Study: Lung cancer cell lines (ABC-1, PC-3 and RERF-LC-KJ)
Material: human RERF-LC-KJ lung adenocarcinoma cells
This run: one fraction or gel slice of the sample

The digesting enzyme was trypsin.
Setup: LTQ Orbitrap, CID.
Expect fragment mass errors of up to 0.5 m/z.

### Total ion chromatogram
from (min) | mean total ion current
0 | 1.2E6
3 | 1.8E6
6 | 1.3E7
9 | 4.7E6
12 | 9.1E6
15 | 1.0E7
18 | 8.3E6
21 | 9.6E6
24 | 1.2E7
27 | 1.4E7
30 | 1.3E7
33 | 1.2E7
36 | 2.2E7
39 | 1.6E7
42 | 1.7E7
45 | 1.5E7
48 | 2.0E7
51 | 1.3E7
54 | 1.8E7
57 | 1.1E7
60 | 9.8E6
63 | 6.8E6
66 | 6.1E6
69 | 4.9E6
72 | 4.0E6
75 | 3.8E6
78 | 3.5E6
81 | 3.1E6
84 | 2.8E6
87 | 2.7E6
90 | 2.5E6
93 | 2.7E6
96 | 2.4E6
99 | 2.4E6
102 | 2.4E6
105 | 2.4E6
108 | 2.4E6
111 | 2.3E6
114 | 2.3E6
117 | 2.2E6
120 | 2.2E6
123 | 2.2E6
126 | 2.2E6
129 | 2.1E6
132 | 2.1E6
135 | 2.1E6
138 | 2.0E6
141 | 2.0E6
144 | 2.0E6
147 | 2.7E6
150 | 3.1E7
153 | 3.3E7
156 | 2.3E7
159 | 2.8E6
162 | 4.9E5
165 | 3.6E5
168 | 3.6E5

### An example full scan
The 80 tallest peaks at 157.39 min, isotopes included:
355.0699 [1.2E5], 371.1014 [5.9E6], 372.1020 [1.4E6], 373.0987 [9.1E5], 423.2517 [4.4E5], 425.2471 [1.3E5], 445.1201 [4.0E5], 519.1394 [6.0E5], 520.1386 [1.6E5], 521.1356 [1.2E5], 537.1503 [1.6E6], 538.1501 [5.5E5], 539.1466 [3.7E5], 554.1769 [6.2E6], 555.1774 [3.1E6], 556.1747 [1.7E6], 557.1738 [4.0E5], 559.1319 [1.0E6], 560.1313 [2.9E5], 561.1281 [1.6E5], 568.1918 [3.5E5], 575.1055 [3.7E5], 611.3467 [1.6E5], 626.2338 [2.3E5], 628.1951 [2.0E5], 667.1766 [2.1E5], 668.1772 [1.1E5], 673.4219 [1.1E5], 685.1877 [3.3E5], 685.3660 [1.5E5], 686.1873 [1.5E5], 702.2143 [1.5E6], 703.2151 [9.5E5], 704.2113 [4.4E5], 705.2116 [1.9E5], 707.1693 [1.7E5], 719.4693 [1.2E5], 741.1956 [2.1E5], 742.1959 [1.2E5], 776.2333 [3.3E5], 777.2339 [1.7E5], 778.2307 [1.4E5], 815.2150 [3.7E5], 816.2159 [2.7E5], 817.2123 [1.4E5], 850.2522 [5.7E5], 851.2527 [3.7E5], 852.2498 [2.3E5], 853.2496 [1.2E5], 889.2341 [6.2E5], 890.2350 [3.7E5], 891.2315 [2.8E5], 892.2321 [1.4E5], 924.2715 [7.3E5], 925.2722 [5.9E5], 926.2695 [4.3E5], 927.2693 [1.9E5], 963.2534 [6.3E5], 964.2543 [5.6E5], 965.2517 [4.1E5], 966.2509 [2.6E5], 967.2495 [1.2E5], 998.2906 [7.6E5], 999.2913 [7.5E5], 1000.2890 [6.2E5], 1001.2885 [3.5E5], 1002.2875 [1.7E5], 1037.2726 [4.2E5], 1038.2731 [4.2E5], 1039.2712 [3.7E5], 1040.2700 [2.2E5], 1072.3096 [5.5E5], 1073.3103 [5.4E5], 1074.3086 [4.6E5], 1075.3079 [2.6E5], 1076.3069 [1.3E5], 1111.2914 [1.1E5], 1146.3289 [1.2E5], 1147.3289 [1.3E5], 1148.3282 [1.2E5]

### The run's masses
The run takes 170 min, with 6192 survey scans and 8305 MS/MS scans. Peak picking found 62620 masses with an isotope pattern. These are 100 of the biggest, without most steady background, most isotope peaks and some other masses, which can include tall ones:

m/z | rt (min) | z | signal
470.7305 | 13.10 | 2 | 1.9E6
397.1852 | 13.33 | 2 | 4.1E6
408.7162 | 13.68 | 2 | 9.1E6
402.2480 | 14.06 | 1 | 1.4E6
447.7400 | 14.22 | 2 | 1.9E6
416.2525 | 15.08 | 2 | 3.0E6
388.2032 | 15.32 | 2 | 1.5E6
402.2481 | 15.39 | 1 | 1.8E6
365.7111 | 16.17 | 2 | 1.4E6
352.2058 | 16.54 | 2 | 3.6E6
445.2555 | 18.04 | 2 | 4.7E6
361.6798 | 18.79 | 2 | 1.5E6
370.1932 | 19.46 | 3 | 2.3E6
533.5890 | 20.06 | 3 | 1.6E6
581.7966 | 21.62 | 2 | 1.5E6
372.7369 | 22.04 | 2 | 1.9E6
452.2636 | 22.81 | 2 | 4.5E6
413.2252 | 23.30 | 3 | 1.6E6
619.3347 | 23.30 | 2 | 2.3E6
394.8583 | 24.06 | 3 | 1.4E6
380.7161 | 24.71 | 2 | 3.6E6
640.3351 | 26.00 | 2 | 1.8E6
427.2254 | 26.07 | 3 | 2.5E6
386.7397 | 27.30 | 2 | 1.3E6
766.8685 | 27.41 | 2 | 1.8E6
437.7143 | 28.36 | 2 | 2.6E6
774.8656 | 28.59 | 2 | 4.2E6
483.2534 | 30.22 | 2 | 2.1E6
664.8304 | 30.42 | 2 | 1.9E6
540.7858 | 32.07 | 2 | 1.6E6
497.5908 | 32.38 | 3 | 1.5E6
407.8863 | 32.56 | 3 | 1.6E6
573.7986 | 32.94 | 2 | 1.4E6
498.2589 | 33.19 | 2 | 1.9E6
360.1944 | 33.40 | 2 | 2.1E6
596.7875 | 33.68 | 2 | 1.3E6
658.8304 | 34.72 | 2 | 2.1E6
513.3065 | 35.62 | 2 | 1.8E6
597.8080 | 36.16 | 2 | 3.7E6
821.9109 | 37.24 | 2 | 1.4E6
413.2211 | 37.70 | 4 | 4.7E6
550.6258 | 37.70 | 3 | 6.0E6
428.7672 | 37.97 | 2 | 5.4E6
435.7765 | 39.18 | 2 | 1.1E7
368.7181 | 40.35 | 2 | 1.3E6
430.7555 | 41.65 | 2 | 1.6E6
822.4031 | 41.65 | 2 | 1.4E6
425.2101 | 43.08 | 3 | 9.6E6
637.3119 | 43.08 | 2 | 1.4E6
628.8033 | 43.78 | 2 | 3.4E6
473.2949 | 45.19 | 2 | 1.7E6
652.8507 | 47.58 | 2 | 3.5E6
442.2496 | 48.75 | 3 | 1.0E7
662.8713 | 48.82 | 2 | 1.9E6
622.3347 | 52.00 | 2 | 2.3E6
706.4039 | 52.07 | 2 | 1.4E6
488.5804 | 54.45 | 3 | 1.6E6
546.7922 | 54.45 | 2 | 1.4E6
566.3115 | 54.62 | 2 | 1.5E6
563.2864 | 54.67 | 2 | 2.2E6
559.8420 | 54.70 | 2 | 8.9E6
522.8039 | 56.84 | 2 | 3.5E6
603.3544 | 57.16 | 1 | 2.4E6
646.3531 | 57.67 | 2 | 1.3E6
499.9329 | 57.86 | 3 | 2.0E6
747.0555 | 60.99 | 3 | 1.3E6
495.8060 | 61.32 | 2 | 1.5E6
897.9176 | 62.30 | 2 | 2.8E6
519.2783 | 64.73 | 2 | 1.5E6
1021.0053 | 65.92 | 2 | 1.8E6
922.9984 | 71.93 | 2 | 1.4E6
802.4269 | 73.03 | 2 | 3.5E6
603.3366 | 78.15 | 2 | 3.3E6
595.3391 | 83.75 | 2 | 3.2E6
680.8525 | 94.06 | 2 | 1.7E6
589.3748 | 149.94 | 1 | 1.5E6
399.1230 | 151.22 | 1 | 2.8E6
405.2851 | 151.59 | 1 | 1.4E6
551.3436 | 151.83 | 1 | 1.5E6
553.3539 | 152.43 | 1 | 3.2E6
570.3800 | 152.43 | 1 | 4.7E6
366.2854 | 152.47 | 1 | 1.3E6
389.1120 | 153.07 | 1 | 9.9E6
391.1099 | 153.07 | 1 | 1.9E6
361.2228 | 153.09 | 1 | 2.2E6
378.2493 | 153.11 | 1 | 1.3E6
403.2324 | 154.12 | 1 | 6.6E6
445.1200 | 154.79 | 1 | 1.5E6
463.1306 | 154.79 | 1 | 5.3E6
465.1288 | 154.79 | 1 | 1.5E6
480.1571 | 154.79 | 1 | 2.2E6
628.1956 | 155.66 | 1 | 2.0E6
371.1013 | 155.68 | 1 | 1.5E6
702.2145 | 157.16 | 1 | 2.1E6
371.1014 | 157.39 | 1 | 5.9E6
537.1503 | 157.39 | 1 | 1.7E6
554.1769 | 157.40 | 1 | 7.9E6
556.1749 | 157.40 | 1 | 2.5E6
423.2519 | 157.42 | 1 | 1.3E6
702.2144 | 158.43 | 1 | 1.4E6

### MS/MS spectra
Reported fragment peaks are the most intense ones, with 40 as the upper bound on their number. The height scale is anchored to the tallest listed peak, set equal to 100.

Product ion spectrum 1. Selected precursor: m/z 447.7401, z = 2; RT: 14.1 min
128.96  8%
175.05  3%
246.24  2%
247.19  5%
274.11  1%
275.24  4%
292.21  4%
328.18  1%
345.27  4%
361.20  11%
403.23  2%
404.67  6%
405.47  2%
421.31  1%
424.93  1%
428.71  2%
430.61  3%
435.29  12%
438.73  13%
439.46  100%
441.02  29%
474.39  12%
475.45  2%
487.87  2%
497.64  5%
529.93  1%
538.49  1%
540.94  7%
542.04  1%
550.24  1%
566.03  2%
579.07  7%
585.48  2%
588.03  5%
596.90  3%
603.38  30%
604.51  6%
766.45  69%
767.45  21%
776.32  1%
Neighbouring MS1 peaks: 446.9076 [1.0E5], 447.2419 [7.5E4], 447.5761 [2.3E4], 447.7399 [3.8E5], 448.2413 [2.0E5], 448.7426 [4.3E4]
Fragment annotation: y6 = 766.45 | y5 = 603.38 | y6 iso1 = 767.45 | precursor-H2O++ = 438.73 | y4 = 474.39 | y5 iso1 = 604.51 | y3 = 345.27 | b2-NH3 = 275.24 | b2 = 292.21 | y1 = 175.05 | y4 iso1 = 475.45 | y2 = 246.24 | b3 = 421.31
Best match: KYEEVAR
Estimated confidence: 99%
Protein: Tropomyosin alpha-4 chain (TPM4, P67936) (or a close relative)

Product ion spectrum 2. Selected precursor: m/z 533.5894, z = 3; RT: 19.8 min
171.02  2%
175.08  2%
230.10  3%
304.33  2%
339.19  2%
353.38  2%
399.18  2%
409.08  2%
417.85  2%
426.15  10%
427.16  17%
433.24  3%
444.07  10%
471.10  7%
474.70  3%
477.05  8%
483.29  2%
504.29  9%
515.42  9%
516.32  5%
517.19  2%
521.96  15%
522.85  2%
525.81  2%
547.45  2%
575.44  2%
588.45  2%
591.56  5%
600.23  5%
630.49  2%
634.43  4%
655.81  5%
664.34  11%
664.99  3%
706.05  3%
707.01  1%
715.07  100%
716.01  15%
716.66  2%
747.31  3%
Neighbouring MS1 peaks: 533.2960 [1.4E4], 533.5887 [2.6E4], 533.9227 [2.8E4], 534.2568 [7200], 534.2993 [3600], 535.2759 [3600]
Fragment annotation: y12++ = 715.07 | b8++ = 427.16 | y11++ = 664.34 | y13-H2O+++ or y13-NH3+++ = 504.29 | y5 = 634.43 | y6 = 747.31 | y3 = 433.24 | y2 = 304.33 | b2 = 171.02 | y1 = 175.08
Best match: AVTEQGHELSNEER
Estimated confidence: 99%
Protein: 14-3-3 protein beta/alpha (YWHAB, P31946)

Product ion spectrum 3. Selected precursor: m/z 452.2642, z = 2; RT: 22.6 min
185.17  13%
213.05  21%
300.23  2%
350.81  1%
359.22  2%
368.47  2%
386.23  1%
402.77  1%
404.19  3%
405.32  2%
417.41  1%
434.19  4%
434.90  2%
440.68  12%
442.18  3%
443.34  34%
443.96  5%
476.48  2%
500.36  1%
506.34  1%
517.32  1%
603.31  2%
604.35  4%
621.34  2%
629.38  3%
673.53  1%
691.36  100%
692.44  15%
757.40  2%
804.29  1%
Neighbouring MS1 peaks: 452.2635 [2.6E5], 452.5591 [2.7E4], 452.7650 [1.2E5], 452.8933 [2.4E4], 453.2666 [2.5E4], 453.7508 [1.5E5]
Fragment annotation: y6 = 691.36 | precursor-H2O++ = 443.34 | b2 = 213.05 | y6 iso1 = 692.44 | a2 = 185.17 | precursor-NH3++ = 443.96 | y5 = 604.35 | b6 = 629.38 | y3 = 404.19 | b3 = 300.23 | b7 = 757.40
Best match: VISSIEQK
Estimated confidence: 50%
Not ruled out: VLSSIEQK [50%]
The I/L forms fit the peaks equally well.
Protein: 14-3-3 protein sigma (SFN, P31947) (or a close relative)

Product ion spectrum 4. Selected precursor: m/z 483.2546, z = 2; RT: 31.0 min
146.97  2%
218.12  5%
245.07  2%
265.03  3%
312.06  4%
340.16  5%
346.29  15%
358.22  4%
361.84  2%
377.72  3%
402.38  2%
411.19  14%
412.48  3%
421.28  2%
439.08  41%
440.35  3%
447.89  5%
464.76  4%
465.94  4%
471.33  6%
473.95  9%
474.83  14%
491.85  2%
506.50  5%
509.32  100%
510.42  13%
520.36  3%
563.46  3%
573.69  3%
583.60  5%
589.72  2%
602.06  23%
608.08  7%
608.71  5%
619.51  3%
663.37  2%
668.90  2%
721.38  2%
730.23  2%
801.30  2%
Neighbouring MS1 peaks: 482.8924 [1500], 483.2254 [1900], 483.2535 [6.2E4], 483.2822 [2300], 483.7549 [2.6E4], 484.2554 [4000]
Fragment annotation: y4 = 509.32 | b4-H2O = 439.08 | y3 = 346.29 | y4 iso1 = 510.42 | precursor-H2O++ = 473.95 | y2 = 218.12 | b3-H2O = 340.16 | b3 = 358.22 | y6 = 721.38 | y1 = 146.97 | b2 = 245.07 | b7-H2O = 801.30
Best match: EDLVYQAK
Estimated confidence: 99%
Protein: 14-3-3 protein epsilon (YWHAE, P62258)

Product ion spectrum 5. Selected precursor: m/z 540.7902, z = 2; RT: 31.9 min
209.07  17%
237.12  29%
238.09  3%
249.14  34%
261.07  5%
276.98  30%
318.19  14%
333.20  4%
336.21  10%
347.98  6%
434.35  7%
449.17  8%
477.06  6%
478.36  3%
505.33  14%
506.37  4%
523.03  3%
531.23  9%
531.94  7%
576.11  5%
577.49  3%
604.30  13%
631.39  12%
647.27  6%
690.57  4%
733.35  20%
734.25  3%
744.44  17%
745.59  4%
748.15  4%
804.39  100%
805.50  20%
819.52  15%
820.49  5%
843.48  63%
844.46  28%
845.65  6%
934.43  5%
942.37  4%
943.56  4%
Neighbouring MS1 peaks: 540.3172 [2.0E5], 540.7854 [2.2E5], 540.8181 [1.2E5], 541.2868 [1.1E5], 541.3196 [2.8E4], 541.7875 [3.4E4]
Fragment annotation: y8 = 804.39 | a2 = 249.14 | b2 = 276.98 | y7 = 733.35 | y5 = 505.33 | y6 = 604.30 | a4 = 449.17 | precursor-H2O++ = 531.94 | y4 = 434.35 | b4 = 477.06 | b6 = 647.27 | b3 = 347.98 | b5 = 576.11 | b9 = 934.43 | y3 = 333.20 | y5 iso1 = 506.37 | y7 iso1 = 734.25
Best match: YLAEVATGEK
Estimated confidence: 90%
Protein: 14-3-3 protein gamma (YWHAG, P61981)

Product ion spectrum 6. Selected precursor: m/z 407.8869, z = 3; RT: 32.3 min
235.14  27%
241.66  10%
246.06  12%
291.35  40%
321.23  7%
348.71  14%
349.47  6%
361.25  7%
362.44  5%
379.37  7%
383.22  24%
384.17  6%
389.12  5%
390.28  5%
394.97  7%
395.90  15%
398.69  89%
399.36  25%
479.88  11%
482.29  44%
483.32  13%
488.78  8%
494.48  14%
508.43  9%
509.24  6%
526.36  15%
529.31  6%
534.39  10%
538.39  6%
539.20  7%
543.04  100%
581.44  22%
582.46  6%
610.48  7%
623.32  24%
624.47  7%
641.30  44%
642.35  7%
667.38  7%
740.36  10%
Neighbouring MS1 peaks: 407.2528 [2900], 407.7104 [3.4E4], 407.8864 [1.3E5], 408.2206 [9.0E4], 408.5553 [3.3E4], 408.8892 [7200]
Fragment annotation: y10++ = 543.04 | y4 = 482.29 | b6 = 641.30 | y5++ = 291.35 | b2 = 235.14 | y3 = 383.22 | b6-H2O = 623.32 | y5 = 581.44 | b5 = 526.36 | y6++ = 348.71 | y9++ = 494.48 | y4 iso1 = 483.32 | y2 = 246.06 | b9-H2O++ = 479.88 | y4++ = 241.66 | b7 = 740.36 | b9++ = 488.78 | b6 iso1 = 642.35 | b4-H2O = 361.25 | b6-H2O iso1 = 624.47 | b6++ = 321.23 | y5 iso1 = 582.46 | b10++ = 538.39 | y3 iso1 = 384.17 | b10-H2O++ = 529.31
Best match: HPGSFDVVHVK
Estimated confidence: 99%
Protein: Small ribosomal subunit protein eS4, X isoform (RPS4X, P62701) (or a close relative)

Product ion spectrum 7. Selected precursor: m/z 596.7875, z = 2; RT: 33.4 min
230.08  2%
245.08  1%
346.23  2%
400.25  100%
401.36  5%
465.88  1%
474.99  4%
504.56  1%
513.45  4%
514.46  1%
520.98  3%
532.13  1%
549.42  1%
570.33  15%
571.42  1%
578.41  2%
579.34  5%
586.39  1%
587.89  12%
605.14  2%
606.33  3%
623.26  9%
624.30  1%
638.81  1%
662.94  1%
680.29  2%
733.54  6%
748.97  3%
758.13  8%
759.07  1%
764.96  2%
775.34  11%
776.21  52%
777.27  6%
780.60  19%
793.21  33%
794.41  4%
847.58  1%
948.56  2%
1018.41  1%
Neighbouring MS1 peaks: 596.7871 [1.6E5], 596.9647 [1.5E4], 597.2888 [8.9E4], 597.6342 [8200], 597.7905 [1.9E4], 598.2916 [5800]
Fragment annotation: y3 = 400.25 | b7 = 793.21 | y5 = 570.33 | precursor-H2O++ = 587.89 | b7-H2O = 775.34 | b5 = 623.26 | y6 = 733.54 | y3 iso1 = 401.36 | b7 iso1 = 794.41 | y4 = 513.45 | y8++ = 474.99 | b5-NH3 = 606.33 | b5-H2O = 605.14 | b6 = 680.29 | y5 iso1 = 571.42 | b5 iso1 = 624.30 | y4 iso1 = 514.46
Best match: DETNYGIPQR
Estimated confidence: 99%
Protein: Small ribosomal subunit protein RACK1 (RACK1, P63244)

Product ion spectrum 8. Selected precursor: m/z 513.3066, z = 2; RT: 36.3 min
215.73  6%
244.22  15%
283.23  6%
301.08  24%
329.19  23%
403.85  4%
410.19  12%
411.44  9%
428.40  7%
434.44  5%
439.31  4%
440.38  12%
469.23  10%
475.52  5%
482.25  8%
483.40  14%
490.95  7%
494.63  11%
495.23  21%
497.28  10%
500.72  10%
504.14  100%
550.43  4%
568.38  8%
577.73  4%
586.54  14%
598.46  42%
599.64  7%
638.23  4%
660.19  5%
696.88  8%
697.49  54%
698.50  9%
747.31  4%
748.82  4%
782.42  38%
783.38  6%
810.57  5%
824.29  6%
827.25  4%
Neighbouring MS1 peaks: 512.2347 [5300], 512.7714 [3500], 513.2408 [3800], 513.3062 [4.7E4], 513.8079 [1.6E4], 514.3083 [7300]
Fragment annotation: precursor-H2O++ = 504.14 | y7 = 697.49 | y6 = 598.46 | b9 = 782.42 | b4 = 329.19 | y2 = 244.22 | y4 = 440.38 | b6-H2O = 497.28 | y7 iso1 = 698.50 | b7-H2O = 568.38 | b5 = 428.40 | y6 iso1 = 599.64 | b9 iso1 = 783.38 | y9++ = 434.44 | y8 = 810.57
Best match: GTGIVSAPVPK
Estimated confidence: 99%
Protein: Small ribosomal subunit protein uS5 (RPS2, P15880)

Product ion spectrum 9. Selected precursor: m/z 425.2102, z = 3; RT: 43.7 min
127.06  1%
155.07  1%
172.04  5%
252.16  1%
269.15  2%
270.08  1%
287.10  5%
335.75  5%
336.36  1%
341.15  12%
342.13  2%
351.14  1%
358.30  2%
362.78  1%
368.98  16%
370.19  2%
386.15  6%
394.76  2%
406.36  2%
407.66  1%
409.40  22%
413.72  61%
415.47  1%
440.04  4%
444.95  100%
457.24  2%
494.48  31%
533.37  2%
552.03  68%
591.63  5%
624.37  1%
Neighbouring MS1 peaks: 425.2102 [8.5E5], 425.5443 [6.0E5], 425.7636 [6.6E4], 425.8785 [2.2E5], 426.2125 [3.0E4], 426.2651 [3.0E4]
Fragment annotation: y7++ or b8++ = 444.95 | y9++ = 552.03 | y8++ = 494.48 | y6++ = 409.40 | b2 = 172.04 | y5++ = 335.75 | b3 = 287.10 | y10+++ = 406.36 | b3-H2O = 269.15 | b5 = 457.24
Best match: GNDVAFHFNPR
Estimated confidence: 99%
Protein: Galectin-3 (LGALS3, P17931)

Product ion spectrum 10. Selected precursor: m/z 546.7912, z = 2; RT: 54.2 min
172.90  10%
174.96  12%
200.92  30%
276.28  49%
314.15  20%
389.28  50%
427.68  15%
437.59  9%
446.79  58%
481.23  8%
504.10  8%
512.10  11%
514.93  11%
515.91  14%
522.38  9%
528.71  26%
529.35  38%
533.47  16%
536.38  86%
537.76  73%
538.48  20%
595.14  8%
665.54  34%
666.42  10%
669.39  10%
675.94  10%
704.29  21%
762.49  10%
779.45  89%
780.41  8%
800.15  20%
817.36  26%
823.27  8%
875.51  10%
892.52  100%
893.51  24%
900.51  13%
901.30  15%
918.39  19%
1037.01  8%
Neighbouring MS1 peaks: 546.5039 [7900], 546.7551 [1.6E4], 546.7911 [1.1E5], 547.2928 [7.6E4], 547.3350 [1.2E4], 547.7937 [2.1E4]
Fragment annotation: y7 = 892.52 | y6 = 779.45 | y4 = 536.38 | precursor-H2O++ = 537.76 | y7++ = 446.79 | y3 = 389.28 | y2 = 276.28 | y5 = 665.54 | b2 = 200.92 | b7 = 817.36 | y7 iso1 = 893.51 | b6 = 704.29 | b3 = 314.15 | b8 = 918.39 | b8-NH3 = 901.30 | b8-H2O = 900.51 | y1 = 174.96 | y5 iso1 = 666.42 | y7-NH3 = 875.51 | a2 = 172.90 | y6 iso1 = 780.41
Best match: AELNEFLTR
Estimated confidence: 99%
Protein: Small ribosomal subunit protein uS3 (RPS3, P23396)

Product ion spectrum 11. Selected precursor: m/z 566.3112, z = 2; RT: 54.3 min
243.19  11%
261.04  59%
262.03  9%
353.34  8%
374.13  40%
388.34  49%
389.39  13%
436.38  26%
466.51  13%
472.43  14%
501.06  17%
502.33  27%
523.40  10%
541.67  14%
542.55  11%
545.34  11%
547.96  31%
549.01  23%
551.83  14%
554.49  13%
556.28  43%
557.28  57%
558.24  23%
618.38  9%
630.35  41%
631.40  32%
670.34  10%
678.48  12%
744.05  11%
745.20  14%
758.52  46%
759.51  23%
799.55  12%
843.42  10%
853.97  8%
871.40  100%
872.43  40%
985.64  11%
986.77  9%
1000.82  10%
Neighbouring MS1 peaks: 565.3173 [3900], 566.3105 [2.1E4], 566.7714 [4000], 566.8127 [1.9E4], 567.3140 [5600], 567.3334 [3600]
Fragment annotation: y7 = 871.40 | b2 = 261.04 | precursor-H2O++ = 557.28 | y3 = 388.34 | y6 = 758.52 | y5 = 630.35 | b3 = 374.13 | b4 = 502.33 | y7++ = 436.38 | y6 iso1 = 759.51 | y8++ or y4 = 501.06 | y3 iso1 = 389.39 | b8 = 985.64 | b2-H2O or y2-NH3 = 243.19
Best match: MELQEIQLK
Estimated confidence: 50%
Not ruled out: MEIQEIQLK [50%]
The I/L forms fit the peaks equally well.
Protein: Isoform 2 of Tropomyosin alpha-3 chain (TPM3, P06753-2) (or a close relative)

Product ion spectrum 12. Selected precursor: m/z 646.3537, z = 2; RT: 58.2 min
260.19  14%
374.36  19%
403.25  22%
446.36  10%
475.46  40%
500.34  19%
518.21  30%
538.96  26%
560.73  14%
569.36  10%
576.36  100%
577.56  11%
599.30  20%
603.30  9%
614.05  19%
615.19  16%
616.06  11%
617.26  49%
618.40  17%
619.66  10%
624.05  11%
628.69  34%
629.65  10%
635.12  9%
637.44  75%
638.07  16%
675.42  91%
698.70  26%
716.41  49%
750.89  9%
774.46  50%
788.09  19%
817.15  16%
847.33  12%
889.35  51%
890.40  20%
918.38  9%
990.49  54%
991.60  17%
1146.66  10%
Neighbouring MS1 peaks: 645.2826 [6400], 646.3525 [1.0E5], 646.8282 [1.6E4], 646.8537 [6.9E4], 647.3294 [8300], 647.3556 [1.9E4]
Fragment annotation: y5 = 576.36 | y6 = 675.42 | precursor-H2O++ = 637.44 | y9 = 990.49 | y8 = 889.35 | y7 = 774.46 | b7 = 716.41 | b6 = 617.26 | y4 = 475.46 | b5 = 518.21 | b4 = 403.25 | b6-H2O = 599.30 | y8 iso1 = 890.40 | b5-H2O = 500.34 | y3 = 374.36 | b6 iso1 = 618.40 | y9 iso1 = 991.60 | y2 = 260.19 | y5 iso1 = 577.56 | y10++ = 569.36 | b9 = 918.38
Best match: GPFTDVVTTNLK
Estimated confidence: 99%
Protein: Vesicle-associated membrane protein-associated protein A (VAPA, Q9P0L0) (or a close relative)

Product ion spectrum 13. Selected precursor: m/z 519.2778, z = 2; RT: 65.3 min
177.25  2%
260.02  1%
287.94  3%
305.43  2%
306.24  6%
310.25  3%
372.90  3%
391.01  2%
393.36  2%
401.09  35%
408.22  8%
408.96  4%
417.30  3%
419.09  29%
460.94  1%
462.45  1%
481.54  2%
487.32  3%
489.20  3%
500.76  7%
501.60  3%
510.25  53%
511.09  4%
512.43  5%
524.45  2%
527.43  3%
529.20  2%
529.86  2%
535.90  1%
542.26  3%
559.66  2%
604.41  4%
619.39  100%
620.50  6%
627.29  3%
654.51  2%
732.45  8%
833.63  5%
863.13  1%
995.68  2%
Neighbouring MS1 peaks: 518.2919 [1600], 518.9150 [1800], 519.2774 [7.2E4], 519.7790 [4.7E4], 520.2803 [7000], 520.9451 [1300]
Fragment annotation: y5 = 619.39 | precursor-H2O++ = 510.25 | b4 = 419.09 | y6 = 732.45 | y5 iso1 = 620.50 | b3 = 306.24 | y7 = 833.63 | y5++ = 310.25 | y7++ = 417.30 | b6-H2O = 627.29 | y3 = 393.36
Best match: GFTIPEAFR
Estimated confidence: 98%
Protein: Chloride intracellular channel protein 1 (CLIC1, O00299)

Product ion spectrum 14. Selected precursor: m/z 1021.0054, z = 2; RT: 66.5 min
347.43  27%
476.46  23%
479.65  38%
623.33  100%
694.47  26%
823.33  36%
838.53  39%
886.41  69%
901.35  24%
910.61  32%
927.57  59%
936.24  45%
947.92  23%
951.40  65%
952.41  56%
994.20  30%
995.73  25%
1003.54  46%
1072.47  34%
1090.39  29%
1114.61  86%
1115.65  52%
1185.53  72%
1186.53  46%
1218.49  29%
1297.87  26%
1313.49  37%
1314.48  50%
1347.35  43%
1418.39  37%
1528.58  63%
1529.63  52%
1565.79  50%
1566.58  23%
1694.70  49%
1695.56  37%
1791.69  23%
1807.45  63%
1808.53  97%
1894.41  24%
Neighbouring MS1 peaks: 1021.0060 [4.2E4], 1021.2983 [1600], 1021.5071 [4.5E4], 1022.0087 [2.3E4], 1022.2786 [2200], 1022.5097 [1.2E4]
Fragment annotation: y5 = 623.33 | y9 = 1114.61 | y10 = 1185.53 | y15++ = 886.41 | y8 = 951.40 | y13 = 1528.58 | b9 = 927.57 | y9 iso1 = 1115.65 | y13 iso1 = 1529.63 | b14 = 1565.79 | b15 = 1694.70 | y10 iso1 = 1186.53 | y16++ = 936.24 | b12 = 1347.35 | y11 = 1313.49 | b13 = 1418.39 | b15 iso1 = 1695.56 | y7 = 823.33 | b10-H2O = 1072.47 | b11 = 1218.49 | b10 = 1090.39 | y3 = 347.43 | y6 = 694.47 | y4 = 476.46
Best match: GIVDQSQQAYQEAFEISK
Estimated confidence: 99%
Protein: 14-3-3 protein zeta/delta (YWHAZ, P63104)

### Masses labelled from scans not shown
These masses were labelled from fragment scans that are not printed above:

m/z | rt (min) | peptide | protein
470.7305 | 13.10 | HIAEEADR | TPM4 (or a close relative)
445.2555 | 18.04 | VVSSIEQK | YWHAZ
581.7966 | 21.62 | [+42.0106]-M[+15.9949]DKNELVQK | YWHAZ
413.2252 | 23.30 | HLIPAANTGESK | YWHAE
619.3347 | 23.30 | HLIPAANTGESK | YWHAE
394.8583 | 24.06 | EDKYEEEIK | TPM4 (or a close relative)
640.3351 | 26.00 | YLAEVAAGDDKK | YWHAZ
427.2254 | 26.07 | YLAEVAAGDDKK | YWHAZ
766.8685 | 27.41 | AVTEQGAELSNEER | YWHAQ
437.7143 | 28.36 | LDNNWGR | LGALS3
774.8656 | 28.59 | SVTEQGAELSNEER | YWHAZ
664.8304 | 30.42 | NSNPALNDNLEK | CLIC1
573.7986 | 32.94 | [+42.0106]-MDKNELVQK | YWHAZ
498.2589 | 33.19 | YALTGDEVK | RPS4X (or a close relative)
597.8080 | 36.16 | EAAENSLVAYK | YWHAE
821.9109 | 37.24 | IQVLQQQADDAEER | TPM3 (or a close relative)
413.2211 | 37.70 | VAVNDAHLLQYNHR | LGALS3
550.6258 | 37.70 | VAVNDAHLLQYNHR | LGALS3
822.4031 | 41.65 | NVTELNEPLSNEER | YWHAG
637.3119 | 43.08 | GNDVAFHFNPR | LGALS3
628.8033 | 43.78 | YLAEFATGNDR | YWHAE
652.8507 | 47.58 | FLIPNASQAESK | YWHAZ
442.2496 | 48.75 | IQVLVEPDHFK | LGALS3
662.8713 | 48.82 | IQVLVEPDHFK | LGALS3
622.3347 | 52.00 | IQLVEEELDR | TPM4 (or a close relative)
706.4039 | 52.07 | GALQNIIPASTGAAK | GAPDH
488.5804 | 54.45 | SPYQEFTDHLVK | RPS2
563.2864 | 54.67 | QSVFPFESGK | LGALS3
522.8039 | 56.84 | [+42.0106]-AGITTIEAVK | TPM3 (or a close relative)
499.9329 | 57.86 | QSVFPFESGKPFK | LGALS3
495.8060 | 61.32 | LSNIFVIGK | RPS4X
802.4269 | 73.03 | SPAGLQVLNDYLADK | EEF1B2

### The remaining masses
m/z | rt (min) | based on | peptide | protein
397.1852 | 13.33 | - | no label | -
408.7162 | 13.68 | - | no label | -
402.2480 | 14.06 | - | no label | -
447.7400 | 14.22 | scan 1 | KYEEVAR | TPM4 (or a close relative)
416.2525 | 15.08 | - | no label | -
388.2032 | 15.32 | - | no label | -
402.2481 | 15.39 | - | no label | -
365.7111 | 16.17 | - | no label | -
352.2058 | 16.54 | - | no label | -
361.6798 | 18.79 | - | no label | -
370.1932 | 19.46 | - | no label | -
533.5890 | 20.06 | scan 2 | AVTEQGHELSNEER | YWHAB
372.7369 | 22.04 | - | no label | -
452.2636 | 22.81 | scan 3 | VISSIEQK (I or L uncertain) | SFN (or a close relative)
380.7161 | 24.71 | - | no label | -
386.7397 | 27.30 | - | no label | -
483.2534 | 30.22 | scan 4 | EDLVYQAK | YWHAE
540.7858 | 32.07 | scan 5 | YLAEVATGEK | YWHAG
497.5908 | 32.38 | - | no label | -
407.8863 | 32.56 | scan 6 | HPGSFDVVHVK | RPS4X (or a close relative)
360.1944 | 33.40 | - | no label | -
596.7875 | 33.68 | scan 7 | DETNYGIPQR | RACK1
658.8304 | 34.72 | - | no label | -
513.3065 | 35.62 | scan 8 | GTGIVSAPVPK | RPS2
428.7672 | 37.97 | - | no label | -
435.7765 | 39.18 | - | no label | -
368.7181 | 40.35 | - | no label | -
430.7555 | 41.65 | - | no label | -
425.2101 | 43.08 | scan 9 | GNDVAFHFNPR | LGALS3
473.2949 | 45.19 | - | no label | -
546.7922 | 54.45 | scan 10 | AELNEFLTR | RPS3
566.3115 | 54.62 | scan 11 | MELQEIQLK (I or L uncertain) | TPM3 (or a close relative)
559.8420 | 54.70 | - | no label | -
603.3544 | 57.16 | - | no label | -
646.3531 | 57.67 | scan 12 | GPFTDVVTTNLK | VAPA (or a close relative)
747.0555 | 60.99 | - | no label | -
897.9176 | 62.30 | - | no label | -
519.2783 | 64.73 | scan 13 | GFTIPEAFR | CLIC1
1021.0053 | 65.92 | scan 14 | GIVDQSQQAYQEAFEISK | YWHAZ
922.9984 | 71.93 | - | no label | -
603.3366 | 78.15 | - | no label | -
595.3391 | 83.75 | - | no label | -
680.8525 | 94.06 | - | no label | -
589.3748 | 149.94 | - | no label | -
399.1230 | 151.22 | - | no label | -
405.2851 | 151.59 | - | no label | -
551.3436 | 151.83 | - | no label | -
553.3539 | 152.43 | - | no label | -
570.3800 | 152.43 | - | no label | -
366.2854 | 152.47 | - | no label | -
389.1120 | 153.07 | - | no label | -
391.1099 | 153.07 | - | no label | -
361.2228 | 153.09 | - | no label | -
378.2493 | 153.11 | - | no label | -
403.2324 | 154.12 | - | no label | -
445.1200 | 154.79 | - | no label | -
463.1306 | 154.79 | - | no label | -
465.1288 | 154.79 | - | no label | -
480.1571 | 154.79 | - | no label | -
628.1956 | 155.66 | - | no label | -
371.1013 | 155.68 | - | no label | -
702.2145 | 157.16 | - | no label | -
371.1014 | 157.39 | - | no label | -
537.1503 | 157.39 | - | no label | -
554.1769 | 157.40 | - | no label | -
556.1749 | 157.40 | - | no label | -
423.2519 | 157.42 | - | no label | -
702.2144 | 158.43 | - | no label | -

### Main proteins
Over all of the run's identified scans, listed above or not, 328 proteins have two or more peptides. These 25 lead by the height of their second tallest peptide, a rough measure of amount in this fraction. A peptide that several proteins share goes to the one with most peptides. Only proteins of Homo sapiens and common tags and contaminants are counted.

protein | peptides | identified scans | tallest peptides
Galectin-3 (LGALS3, P17931) | 19 | 86 | 1.0E7 9.6E6 6.0E6
14-3-3 protein zeta/delta (YWHAZ, P63104) | 16 | 46 | 4.7E6 4.2E6 3.5E6
14-3-3 protein epsilon (YWHAE, P62258) | 21 | 95 | 1.4E7 3.7E6 3.7E6
Tropomyosin alpha-4 chain (TPM4, P67936) | 14 | 18 | 2.3E6 1.9E6 1.9E6
Small ribosomal subunit protein uS5 (RPS2, P15880) | 6 | 18 | 1.8E6 1.6E6 1.0E6
Small ribosomal subunit protein eS4, X isoform (RPS4X, P62701) | 8 | 13 | 1.9E6 1.6E6 1.5E6
Isoform 2 of Tropomyosin alpha-3 chain (TPM3, P06753-2) | 8 | 26 | 3.5E6 1.5E6 1.4E6
Chloride intracellular channel protein 1 (CLIC1, O00299) | 8 | 12 | 1.9E6 1.5E6 1.4E6
14-3-3 protein gamma (YWHAG, P61981) | 6 | 15 | 1.6E6 1.4E6 9.7E5
14-3-3 protein theta (YWHAQ, P27348) | 5 | 16 | 1.8E6 1.3E6 7.0E5
Small ribosomal subunit protein RACK1 (RACK1, P63244) | 11 | 14 | 1.4E6 1.3E6 7.2E5
Large ribosomal subunit protein eL8 (RPL7A, P62424) | 7 | 12 | 1.3E6 1.3E6 5.4E5
Elongation factor 1-beta (EEF1B2, P24534) | 4 | 12 | 3.5E6 1.2E6 6.4E5
Small ribosomal subunit protein uS3 (RPS3, P23396) | 14 | 25 | 1.4E6 1.1E6 9.0E5
14-3-3 protein beta/alpha (YWHAB, P31946) | 7 | 15 | 1.6E6 1.0E6 1.0E6
Prohibitin 1 (PHB1, P35232) | 15 | 21 | 1.2E6 9.4E5 8.0E5
Proteasome subunit alpha type-1 (PSMA1, P25786) | 11 | 21 | 1.3E6 8.9E5 7.9E5
Proteasome subunit alpha type-3 (PSMA3, P25788) | 10 | 19 | 1.1E6 8.9E5 7.5E5
NAD(P)H dehydrogenase [quinone] 1 (NQO1, P15559) | 13 | 21 | 1.2E6 8.7E5 7.4E5
Large ribosomal subunit protein uL2 (RPL8, P62917) | 9 | 11 | 1.0E6 8.7E5 4.2E5
Trypsin (P00761, Sus scrofa), a common contaminant | 4 | 14 | 8.7E6 8.5E5 6.6E5
Phosphoglycerate mutase 1 (PGAM1, P18669) | 11 | 23 | 8.9E5 7.6E5 7.4E5
Peptidyl-prolyl cis-trans isomerase FKBP3 (FKBP3, Q00688) | 7 | 11 | 7.5E5 7.2E5 5.7E5
Endoplasmic reticulum resident protein 29 (ERP29, P30040) | 10 | 23 | 1.5E6 6.9E5 6.9E5
Glutathione S-transferase omega-1 (GSTO1, P78417) | 9 | 10 | 8.4E5 6.9E5 6.7E5